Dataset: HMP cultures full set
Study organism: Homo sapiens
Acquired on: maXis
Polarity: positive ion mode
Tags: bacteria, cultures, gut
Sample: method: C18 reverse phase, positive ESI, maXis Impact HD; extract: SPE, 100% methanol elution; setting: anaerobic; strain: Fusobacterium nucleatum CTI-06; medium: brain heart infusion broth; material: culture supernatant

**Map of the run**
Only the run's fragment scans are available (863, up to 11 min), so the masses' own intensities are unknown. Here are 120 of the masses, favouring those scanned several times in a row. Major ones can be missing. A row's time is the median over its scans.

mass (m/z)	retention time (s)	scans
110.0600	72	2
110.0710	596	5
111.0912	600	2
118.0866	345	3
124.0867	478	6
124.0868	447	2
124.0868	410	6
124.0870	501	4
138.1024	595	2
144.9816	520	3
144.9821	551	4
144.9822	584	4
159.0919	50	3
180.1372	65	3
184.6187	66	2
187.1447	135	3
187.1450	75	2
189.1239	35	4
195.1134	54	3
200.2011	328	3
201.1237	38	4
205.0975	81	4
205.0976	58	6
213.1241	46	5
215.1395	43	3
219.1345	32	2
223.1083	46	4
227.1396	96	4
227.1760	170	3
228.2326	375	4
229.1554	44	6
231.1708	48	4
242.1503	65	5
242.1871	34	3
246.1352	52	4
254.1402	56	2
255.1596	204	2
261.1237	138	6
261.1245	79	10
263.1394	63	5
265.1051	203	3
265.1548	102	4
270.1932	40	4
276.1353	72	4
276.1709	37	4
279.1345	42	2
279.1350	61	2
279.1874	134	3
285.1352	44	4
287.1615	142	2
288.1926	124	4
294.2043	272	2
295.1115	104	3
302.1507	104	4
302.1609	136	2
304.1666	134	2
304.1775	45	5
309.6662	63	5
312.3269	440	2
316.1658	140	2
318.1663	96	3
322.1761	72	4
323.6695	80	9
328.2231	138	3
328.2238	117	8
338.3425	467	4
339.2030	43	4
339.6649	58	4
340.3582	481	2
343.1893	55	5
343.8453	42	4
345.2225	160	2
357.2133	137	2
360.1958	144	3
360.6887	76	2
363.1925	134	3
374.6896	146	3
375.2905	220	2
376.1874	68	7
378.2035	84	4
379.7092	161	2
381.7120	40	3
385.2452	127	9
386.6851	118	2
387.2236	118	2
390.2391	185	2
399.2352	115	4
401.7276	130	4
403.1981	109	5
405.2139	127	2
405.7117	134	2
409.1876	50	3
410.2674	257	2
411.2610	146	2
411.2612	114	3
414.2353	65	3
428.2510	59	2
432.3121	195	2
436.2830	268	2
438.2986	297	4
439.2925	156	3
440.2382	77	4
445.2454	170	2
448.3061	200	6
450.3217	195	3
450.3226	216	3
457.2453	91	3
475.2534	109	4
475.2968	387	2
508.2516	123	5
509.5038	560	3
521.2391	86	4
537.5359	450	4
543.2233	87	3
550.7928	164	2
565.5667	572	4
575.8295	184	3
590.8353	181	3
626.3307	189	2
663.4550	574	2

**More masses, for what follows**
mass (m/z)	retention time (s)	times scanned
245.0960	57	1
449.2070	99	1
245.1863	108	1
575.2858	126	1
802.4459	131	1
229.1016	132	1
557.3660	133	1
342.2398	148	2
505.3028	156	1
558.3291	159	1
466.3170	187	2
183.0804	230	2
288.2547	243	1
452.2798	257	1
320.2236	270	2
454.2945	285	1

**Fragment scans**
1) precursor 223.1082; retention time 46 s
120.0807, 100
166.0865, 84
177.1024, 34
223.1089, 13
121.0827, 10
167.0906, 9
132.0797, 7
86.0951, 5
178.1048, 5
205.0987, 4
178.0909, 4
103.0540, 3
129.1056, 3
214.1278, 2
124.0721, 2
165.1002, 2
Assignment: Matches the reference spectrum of Glycyl-L-phenylalanine. Formula C11H14N2O3, ion [M+H]+, structure OC(=O)C(Cc1ccccc1)NC(=O)CN. Class: Organic acids and derivatives / Carboxylic acids and derivatives.

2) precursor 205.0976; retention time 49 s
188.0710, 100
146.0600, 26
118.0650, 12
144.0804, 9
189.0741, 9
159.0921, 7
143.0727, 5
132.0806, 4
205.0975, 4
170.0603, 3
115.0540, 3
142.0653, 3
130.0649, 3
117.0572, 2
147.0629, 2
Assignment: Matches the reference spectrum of Tryptophan. Formula C11H12N2O2, ion [M+H]+, structure NC(Cc1c[nH]c2ccccc12)C(=O)O. The isomer O=C(O)CNCc1c[nH]c2ccccc12 fits about as well. Class: Indoles and derivatives.

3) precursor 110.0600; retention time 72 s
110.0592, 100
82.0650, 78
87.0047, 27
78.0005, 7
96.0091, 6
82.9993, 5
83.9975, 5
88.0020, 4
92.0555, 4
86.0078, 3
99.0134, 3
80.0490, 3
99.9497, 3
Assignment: Losses from the precursor: CO to 82.0650. Tentatively Cn1cccc1C=O (C6H7NO, [M+H]+).
Chance of each structure for C6H7NO [M+H]+: Cn1cccc1C=O: 0.68; none of these: 0.32

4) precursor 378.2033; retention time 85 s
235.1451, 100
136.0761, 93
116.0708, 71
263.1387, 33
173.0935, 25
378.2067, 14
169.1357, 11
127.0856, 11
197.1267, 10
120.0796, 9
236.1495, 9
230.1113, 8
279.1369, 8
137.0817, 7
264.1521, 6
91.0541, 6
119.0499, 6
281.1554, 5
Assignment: [M+H]+ of C19H27N3O5; a weak lead is Tyr-Val-Pro, CC(C)C(NC(=O)C(N)Cc1ccc(O)cc1)C(=O)N1CCCC1C(=O)O or something close to it. Likely class: Carboxylic acids and derivatives.

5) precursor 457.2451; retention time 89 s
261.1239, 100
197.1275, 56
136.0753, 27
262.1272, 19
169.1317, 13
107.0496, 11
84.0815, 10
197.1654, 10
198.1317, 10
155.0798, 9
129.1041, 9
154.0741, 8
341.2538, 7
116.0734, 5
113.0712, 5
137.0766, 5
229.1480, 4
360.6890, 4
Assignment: [M+H]+ of C24H32N4O5; a weak lead is Mabetailiamide, CC(C)C1NC(=O)C2CCCN2C(=O)C(Cc2ccc(O)cc2)NC(=O)C2CCCN2C1=O or something close to it. Likely class: Carboxylic acids and derivatives.

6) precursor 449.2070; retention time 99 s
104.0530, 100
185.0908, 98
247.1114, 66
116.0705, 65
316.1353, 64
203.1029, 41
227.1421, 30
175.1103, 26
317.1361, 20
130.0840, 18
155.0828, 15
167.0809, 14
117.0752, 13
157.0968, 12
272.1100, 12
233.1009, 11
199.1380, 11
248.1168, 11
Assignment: [M+H]+ of C18H32N4O7S; probably CSCCC(NC(=O)C(NC(=O)C(N)C(C)O)C(C)O)C(=O)N1CCCC1C(=O)O or a near isomer. Likely class: Carboxylic acids and derivatives.

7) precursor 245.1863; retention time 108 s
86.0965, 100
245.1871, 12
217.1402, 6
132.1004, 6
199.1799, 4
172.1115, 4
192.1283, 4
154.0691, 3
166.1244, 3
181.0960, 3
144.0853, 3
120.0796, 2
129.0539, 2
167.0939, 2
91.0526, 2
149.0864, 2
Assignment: [M+H]+ of C12H24N2O3; a weak lead is Leucylleucine, CC(C)CC(N)C(=O)NC(CC(C)C)C(=O)O or something close to it. Likely class: Carboxylic acids and derivatives. A better scan would help confirm this.
Chance of each structure for C12H24N2O3 [M+H]+: Leucylleucine, CC(C)CC(N)C(=O)NC(CC(C)C)C(=O)O: 0.35; H-Leu-Ile-OH, CCC(C)C(NC(=O)C(N)CC(C)C)C(=O)O: 0.04; none of these: 0.61

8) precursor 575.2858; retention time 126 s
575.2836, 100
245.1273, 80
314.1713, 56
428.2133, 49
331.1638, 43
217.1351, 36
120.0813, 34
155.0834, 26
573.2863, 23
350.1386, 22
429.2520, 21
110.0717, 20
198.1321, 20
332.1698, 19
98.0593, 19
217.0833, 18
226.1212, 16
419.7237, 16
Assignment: [M+H]+ of C27H38N6O8; a weak lead is NC(=O)CCC(NC(=O)C1CCCN1C(=O)C1CCCN1C(=O)C(N)Cc1ccccc1)C(=O)NC(CO)C(=O)O or something close to it. Likely class: Polypeptides. A better scan would help confirm this.

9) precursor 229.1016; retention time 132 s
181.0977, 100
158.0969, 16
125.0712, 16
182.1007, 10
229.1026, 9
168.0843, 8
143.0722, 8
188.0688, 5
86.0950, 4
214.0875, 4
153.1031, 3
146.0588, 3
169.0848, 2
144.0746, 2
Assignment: Losses from the precursor: CH4S to 181.0977. [M+H]+ of C10H16N2O2S; a weak lead is cyclo(methionylpropyl), CSCCC1NC(=O)C2CCCN2C1=O or something close to it. Likely class: Carboxylic acids and derivatives.

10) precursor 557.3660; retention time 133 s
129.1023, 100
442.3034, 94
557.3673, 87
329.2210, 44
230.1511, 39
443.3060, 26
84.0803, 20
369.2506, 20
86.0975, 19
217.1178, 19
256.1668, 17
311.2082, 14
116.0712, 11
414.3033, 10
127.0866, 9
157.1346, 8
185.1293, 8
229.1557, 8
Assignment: [M+H]+ of C26H48N6O7; a weak lead is CCC(C)C(NC(=O)C(NC(=O)C(CCCCN)NC(=O)C(N)C(C)O)C(C)C)C(=O)N1CCCC1C(=O)O or something close to it.
Chance of each structure for C26H48N6O7 [M+H]+: CCC(C)C(NC(=O)C(NC(=O)C(CCCCN)NC(=O)C(N)C(C)O)C(C)C)C(=O)N1CCCC1C(=O)O: 0.16; none of these: 0.84

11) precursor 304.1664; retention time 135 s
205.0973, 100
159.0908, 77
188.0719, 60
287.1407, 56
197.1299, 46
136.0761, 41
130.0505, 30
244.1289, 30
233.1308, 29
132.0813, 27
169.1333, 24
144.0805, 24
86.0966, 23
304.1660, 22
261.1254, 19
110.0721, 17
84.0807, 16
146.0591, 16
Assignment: Losses from the precursor: NH3 to 287.1407. [M+H]+ of C16H21N3O3; probably Val-trp, CC(C)C(N)C(=O)NC(Cc1c[nH]c2ccccc12)C(=O)O or a near isomer. Likely class: Carboxylic acids and derivatives.
Chance of each structure for C16H21N3O3 [M+H]+: Val-trp, CC(C)C(N)C(=O)NC(Cc1c[nH]c2ccccc12)C(=O)O: 0.21; 2-(2-aminopentanoylamino)-3-(1H-indol-3-yl)propanoic acid, CCCC(N)C(=O)NC(Cc1c[nH]c2ccccc12)C(=O)O: 0.18; tryptophylvaline, CC(C)C(NC(=O)C(N)Cc1c[nH]c2ccccc12)C(=O)O: 0.04; none of these: 0.57

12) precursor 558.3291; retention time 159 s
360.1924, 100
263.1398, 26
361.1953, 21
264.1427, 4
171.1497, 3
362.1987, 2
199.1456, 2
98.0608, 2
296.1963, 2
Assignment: [M+H]+ of C29H43N5O6; probably CC(C)C(N)C(=O)NC(C(=O)N1CCCC1C(=O)N1CCCC1C(=O)NC(Cc1ccccc1)C(=O)O)C(C)C or a near isomer. Likely class: Polypeptides.

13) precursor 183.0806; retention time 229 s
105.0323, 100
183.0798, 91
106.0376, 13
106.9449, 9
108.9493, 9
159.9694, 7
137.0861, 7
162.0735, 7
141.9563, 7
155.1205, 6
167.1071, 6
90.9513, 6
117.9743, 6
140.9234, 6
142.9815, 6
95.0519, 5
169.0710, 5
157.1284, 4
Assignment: Losses from the precursor: C6H6 to 105.0323. Likely Benzophenone, O=C(c1ccccc1)c1ccccc1 (C13H10O, [M+H]+). Likely class: Benzene and substituted derivatives. A better scan would help confirm this.
Chance of each structure for C13H10O [M+H]+: Benzophenone, O=C(c1ccccc1)c1ccccc1: 0.87; none of these: 0.13

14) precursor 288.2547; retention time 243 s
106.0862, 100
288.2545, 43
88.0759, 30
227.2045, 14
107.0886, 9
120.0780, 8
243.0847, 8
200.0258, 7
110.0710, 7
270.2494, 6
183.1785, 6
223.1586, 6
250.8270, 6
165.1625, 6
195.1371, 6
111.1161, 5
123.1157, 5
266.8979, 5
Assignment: [M+H]+ of C16H33NO3; a weak lead is Lauryl diethanolamide, CCCCCCCCCCCC(=O)N(CCO)CCO or something close to it. Likely class: Fatty Acyls.

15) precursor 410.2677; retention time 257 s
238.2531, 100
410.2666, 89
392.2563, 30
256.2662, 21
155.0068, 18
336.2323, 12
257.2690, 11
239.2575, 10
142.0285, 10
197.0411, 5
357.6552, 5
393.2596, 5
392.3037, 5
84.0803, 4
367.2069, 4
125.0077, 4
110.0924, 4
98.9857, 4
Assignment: Losses from the precursor: H2O to 392.2563. Probably LPE O-14:1, C19H40NO6P, as [M+H]+.

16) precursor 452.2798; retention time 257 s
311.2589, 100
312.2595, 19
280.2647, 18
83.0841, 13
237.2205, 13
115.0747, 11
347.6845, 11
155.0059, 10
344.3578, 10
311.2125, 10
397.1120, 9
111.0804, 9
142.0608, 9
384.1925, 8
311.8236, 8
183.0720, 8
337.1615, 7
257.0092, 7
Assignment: Losses from the precursor: C2H8NO4P to 311.2589. Probably LPE 16:1, C21H42NO7P, as [M+H]+. A better scan would help confirm this.

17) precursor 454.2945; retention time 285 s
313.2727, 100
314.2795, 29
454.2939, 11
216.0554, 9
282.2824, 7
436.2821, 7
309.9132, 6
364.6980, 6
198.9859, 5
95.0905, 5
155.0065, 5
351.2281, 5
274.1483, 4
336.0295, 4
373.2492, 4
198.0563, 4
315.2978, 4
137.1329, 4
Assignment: Level 3: LPE 16:0 | C21H44NO7P | [M+H]+. Branching and the place of the chain on the backbone are not determined.

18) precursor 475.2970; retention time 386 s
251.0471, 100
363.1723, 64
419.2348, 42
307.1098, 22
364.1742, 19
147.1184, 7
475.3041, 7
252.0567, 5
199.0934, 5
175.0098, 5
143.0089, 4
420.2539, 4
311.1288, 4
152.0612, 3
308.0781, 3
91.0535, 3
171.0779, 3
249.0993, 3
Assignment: Losses from the precursor: C4H8 to 419.2348. Tentatively bis(2,4-ditert-butylphenyl) hydrogen phosphate, CC(C)(C)c1ccc(OP(=O)(O)Oc2ccc(C(C)(C)C)cc2C(C)(C)C)c(C(C)(C)C)c1 (C28H43O4P, [M+H]+). Likely class: Organic phosphoric acids and derivatives.
Chance of each structure for C28H43O4P [M+H]+: bis(2,4-ditert-butylphenyl) hydrogen phosphate, CC(C)(C)c1ccc(OP(=O)(O)Oc2ccc(C(C)(C)C)cc2C(C)(C)C)c(C(C)(C)C)c1: 0.67; none of these: 0.33

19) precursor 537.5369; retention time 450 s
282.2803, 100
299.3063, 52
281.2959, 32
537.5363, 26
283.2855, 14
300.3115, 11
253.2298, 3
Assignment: [M+H]+ of C34H68N2O2; a weak lead is N-[2-(hexadecanoylamino)ethyl]hexadecanamide, CCCCCCCCCCCCCCCC(=O)NCCNC(=O)CCCCCCCCCCCCCCC or something close to it. Likely class: Fatty Acyls.

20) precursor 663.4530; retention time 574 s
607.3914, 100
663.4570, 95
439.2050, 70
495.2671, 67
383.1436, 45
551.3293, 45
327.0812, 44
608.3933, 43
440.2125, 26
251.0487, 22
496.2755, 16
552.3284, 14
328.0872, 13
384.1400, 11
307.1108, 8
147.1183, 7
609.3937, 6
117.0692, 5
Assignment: [M+H]+ of Tris(2,4-di-tert-butylphenyl)phosphate (C42H63O4P); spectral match. CC(C)(C)c1ccc(OP(=O)(Oc2ccc(C(C)(C)C)cc2C(C)(C)C)Oc2ccc(C(C)(C)C)cc2C(C)(C)C)c(C(C)(C)C)c1. Class: Organic acids and derivatives / Organic phosphoric acids and derivatives.

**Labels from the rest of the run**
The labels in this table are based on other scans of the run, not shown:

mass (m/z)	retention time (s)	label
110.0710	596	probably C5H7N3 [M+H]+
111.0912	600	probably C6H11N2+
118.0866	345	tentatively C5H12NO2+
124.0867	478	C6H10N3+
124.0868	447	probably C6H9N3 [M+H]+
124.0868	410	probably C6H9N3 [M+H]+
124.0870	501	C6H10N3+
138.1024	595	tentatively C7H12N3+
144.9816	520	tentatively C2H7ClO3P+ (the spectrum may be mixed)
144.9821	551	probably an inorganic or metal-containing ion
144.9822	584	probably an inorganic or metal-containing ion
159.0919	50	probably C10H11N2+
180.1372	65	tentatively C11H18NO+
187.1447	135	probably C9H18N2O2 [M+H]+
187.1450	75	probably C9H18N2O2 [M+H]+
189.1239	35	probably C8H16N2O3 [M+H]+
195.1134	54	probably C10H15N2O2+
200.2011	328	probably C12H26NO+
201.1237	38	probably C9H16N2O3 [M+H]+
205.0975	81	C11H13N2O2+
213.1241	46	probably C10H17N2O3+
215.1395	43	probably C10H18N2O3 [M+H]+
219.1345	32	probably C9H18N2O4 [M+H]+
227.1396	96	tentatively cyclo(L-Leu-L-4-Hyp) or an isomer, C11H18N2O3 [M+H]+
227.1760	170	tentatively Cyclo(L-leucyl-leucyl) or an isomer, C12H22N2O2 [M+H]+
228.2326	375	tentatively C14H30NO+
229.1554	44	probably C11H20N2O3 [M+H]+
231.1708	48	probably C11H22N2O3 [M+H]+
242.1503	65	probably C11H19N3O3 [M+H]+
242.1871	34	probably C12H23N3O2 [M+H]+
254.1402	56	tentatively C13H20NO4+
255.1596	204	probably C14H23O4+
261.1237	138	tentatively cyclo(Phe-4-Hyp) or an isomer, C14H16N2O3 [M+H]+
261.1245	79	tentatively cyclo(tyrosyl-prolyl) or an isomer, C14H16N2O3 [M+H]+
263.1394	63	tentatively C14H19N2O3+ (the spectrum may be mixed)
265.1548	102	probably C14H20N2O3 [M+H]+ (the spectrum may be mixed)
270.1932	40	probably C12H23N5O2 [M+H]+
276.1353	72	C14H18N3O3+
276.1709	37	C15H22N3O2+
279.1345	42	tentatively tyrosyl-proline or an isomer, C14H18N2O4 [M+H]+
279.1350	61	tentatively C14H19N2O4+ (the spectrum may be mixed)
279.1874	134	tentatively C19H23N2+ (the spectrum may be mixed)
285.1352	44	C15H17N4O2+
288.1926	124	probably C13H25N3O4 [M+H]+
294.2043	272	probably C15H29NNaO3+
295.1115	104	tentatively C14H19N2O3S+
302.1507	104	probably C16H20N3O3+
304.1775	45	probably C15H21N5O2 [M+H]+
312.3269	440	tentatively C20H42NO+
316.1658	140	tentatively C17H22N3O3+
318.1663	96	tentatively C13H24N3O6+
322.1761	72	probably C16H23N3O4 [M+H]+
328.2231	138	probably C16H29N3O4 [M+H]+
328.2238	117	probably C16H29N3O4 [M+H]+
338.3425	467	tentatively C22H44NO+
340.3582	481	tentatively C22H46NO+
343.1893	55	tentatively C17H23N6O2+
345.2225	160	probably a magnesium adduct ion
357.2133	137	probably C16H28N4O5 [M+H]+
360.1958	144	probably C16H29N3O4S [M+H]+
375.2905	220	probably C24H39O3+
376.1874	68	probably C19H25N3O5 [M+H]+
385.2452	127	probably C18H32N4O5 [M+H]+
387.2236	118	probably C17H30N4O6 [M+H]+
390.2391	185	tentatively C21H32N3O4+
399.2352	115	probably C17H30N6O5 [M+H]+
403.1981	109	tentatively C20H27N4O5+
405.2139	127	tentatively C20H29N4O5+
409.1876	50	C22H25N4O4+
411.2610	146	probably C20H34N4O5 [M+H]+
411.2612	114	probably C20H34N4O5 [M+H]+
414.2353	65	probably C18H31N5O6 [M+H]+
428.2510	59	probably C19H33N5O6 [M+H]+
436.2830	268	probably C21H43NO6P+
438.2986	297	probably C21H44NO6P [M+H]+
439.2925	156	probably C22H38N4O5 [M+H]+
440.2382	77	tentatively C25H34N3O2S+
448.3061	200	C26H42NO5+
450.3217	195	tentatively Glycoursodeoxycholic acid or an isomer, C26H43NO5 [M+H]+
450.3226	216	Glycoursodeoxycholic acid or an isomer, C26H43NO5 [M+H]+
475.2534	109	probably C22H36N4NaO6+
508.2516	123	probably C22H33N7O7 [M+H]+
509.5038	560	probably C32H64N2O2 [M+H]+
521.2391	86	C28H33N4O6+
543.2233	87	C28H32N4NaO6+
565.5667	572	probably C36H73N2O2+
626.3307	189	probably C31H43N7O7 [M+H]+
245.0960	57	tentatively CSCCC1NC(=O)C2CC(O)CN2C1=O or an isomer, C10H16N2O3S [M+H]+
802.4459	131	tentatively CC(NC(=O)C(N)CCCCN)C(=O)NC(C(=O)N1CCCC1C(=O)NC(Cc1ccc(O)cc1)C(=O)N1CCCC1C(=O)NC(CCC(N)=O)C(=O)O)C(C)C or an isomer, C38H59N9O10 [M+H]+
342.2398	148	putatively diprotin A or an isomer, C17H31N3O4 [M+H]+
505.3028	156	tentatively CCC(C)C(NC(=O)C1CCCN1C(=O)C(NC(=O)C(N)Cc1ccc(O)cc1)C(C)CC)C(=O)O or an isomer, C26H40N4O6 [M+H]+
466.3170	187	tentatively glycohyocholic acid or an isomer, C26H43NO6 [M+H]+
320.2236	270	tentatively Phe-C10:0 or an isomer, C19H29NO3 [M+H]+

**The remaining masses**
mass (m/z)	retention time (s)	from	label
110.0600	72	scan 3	tentatively Cn1cccc1C=O, C6H7NO [M+H]+
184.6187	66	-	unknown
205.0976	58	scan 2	putatively Tryptophan or an isomer, C11H12N2O2 [M+H]+
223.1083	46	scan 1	putatively Glycyl-L-phenylalanine, C11H14N2O3 [M+H]+
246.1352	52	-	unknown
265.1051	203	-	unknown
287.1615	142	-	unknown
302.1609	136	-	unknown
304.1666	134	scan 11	likely Val-trp or an isomer, C16H21N3O3 [M+H]+
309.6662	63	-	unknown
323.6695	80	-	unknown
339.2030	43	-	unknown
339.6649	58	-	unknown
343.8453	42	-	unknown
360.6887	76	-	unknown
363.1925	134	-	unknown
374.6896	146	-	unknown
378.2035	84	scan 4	tentatively Tyr-Val-Pro or an isomer, C19H27N3O5 [M+H]+
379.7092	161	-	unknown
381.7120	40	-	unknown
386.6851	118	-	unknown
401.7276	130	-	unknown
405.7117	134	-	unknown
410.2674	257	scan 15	likely LPE O-14:1, C19H40NO6P [M+H]+
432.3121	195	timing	probably [M+H-H2O]+ of the molecule that gives 450.3217 (tentatively Glycoursodeoxycholic acid or an isomer)
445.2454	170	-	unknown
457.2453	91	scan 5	tentatively Mabetailiamide or an isomer, C24H32N4O5 [M+H]+
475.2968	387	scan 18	tentatively bis(2,4-ditert-butylphenyl) hydrogen phosphate, C28H43O4P [M+H]+, usually a lab contaminant
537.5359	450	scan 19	tentatively N-[2-(hexadecanoylamino)ethyl]hexadecanamide or an isomer, C34H68N2O2 [M+H]+, usually a lab contaminant
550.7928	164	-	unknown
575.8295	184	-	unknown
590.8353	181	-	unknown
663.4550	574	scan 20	putatively Tris(2,4-di-tert-butylphenyl)phosphate, C42H63O4P [M+H]+, usually a lab contaminant
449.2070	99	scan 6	likely CSCCC(NC(=O)C(NC(=O)C(N)C(C)O)C(C)O)C(=O)N1CCCC1C(=O)O or an isomer, C18H32N4O7S [M+H]+
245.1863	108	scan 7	tentatively Leucylleucine or an isomer, C12H24N2O3 [M+H]+
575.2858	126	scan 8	tentatively NC(=O)CCC(NC(=O)C1CCCN1C(=O)C1CCCN1C(=O)C(N)Cc1ccccc1)C(=O)NC(CO)C(=O)O or an isomer, C27H38N6O8 [M+H]+
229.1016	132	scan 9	tentatively cyclo(methionylpropyl) or an isomer, C10H16N2O2S [M+H]+
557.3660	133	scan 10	tentatively CCC(C)C(NC(=O)C(NC(=O)C(CCCCN)NC(=O)C(N)C(C)O)C(C)C)C(=O)N1CCCC1C(=O)O or an isomer, C26H48N6O7 [M+H]+
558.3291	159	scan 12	likely CC(C)C(N)C(=O)NC(C(=O)N1CCCC1C(=O)N1CCCC1C(=O)NC(Cc1ccccc1)C(=O)O)C(C)C or an isomer, C29H43N5O6 [M+H]+
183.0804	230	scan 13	likely Benzophenone, C13H10O [M+H]+, usually a lab contaminant
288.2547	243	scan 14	tentatively Lauryl diethanolamide or an isomer, C16H33NO3 [M+H]+, usually a lab contaminant
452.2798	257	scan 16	likely LPE 16:1, C21H42NO7P [M+H]+
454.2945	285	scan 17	LPE 16:0, C21H44NO7P [M+H]+

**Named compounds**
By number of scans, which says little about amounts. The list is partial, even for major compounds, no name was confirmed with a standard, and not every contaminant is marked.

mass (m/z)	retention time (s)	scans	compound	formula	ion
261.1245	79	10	tentatively cyclo(tyrosyl-prolyl) or an isomer	C14H16N2O3	[M+H]+
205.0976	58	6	putatively Tryptophan or an isomer	C11H12N2O2	[M+H]+
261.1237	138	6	tentatively cyclo(Phe-4-Hyp) or an isomer	C14H16N2O3	[M+H]+
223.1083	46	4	putatively Glycyl-L-phenylalanine	C11H14N2O3	[M+H]+
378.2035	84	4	tentatively Tyr-Val-Pro or an isomer	C19H27N3O5	[M+H]+
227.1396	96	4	tentatively cyclo(L-Leu-L-4-Hyp) or an isomer	C11H18N2O3	[M+H]+
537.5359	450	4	tentatively N-[2-(hexadecanoylamino)ethyl]hexadecanamide or an isomer, usually a lab contaminant	C34H68N2O2	[M+H]+
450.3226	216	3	Glycoursodeoxycholic acid or an isomer	C26H43NO5	[M+H]+
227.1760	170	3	tentatively Cyclo(L-leucyl-leucyl) or an isomer	C12H22N2O2	[M+H]+
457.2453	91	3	tentatively Mabetailiamide or an isomer	C24H32N4O5	[M+H]+
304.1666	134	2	likely Val-trp or an isomer	C16H21N3O3	[M+H]+
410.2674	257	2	likely LPE O-14:1	C19H40NO6P	[M+H]+
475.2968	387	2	tentatively bis(2,4-ditert-butylphenyl) hydrogen phosphate, usually a lab contaminant	C28H43O4P	[M+H]+
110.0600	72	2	tentatively Cn1cccc1C=O	C6H7NO	[M+H]+
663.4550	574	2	putatively Tris(2,4-di-tert-butylphenyl)phosphate, usually a lab contaminant	C42H63O4P	[M+H]+
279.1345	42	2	tentatively tyrosyl-proline or an isomer	C14H18N2O4	[M+H]+
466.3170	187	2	tentatively glycohyocholic acid or an isomer	C26H43NO6	[M+H]+
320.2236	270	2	tentatively Phe-C10:0 or an isomer	C19H29NO3	[M+H]+
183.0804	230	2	likely Benzophenone, usually a lab contaminant	C13H10O	[M+H]+
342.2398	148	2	putatively diprotin A or an isomer	C17H31N3O4	[M+H]+
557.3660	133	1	tentatively CCC(C)C(NC(=O)C(NC(=O)C(CCCCN)NC(=O)C(N)C(C)O)C(C)C)C(=O)N1CCCC1C(=O)O or an isomer	C26H48N6O7	[M+H]+
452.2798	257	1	likely LPE 16:1	C21H42NO7P	[M+H]+
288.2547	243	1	tentatively Lauryl diethanolamide or an isomer, usually a lab contaminant	C16H33NO3	[M+H]+
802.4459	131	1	tentatively CC(NC(=O)C(N)CCCCN)C(=O)NC(C(=O)N1CCCC1C(=O)NC(Cc1ccc(O)cc1)C(=O)N1CCCC1C(=O)NC(CCC(N)=O)C(=O)O)C(C)C or an isomer	C38H59N9O10	[M+H]+
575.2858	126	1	tentatively NC(=O)CCC(NC(=O)C1CCCN1C(=O)C1CCCN1C(=O)C(N)Cc1ccccc1)C(=O)NC(CO)C(=O)O or an isomer	C27H38N6O8	[M+H]+
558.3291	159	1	likely CC(C)C(N)C(=O)NC(C(=O)N1CCCC1C(=O)N1CCCC1C(=O)NC(Cc1ccccc1)C(=O)O)C(C)C or an isomer	C29H43N5O6	[M+H]+
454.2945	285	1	LPE 16:0	C21H44NO7P	[M+H]+
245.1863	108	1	tentatively Leucylleucine or an isomer	C12H24N2O3	[M+H]+
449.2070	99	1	likely CSCCC(NC(=O)C(NC(=O)C(N)C(C)O)C(C)O)C(=O)N1CCCC1C(=O)O or an isomer	C18H32N4O7S	[M+H]+
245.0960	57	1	tentatively CSCCC1NC(=O)C2CC(O)CN2C1=O or an isomer	C10H16N2O3S	[M+H]+
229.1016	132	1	tentatively cyclo(methionylpropyl) or an isomer	C10H16N2O2S	[M+H]+
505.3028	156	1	tentatively CCC(C)C(NC(=O)C1CCCN1C(=O)C(NC(=O)C(N)Cc1ccc(O)cc1)C(C)CC)C(=O)O or an isomer	C26H40N4O6	[M+H]+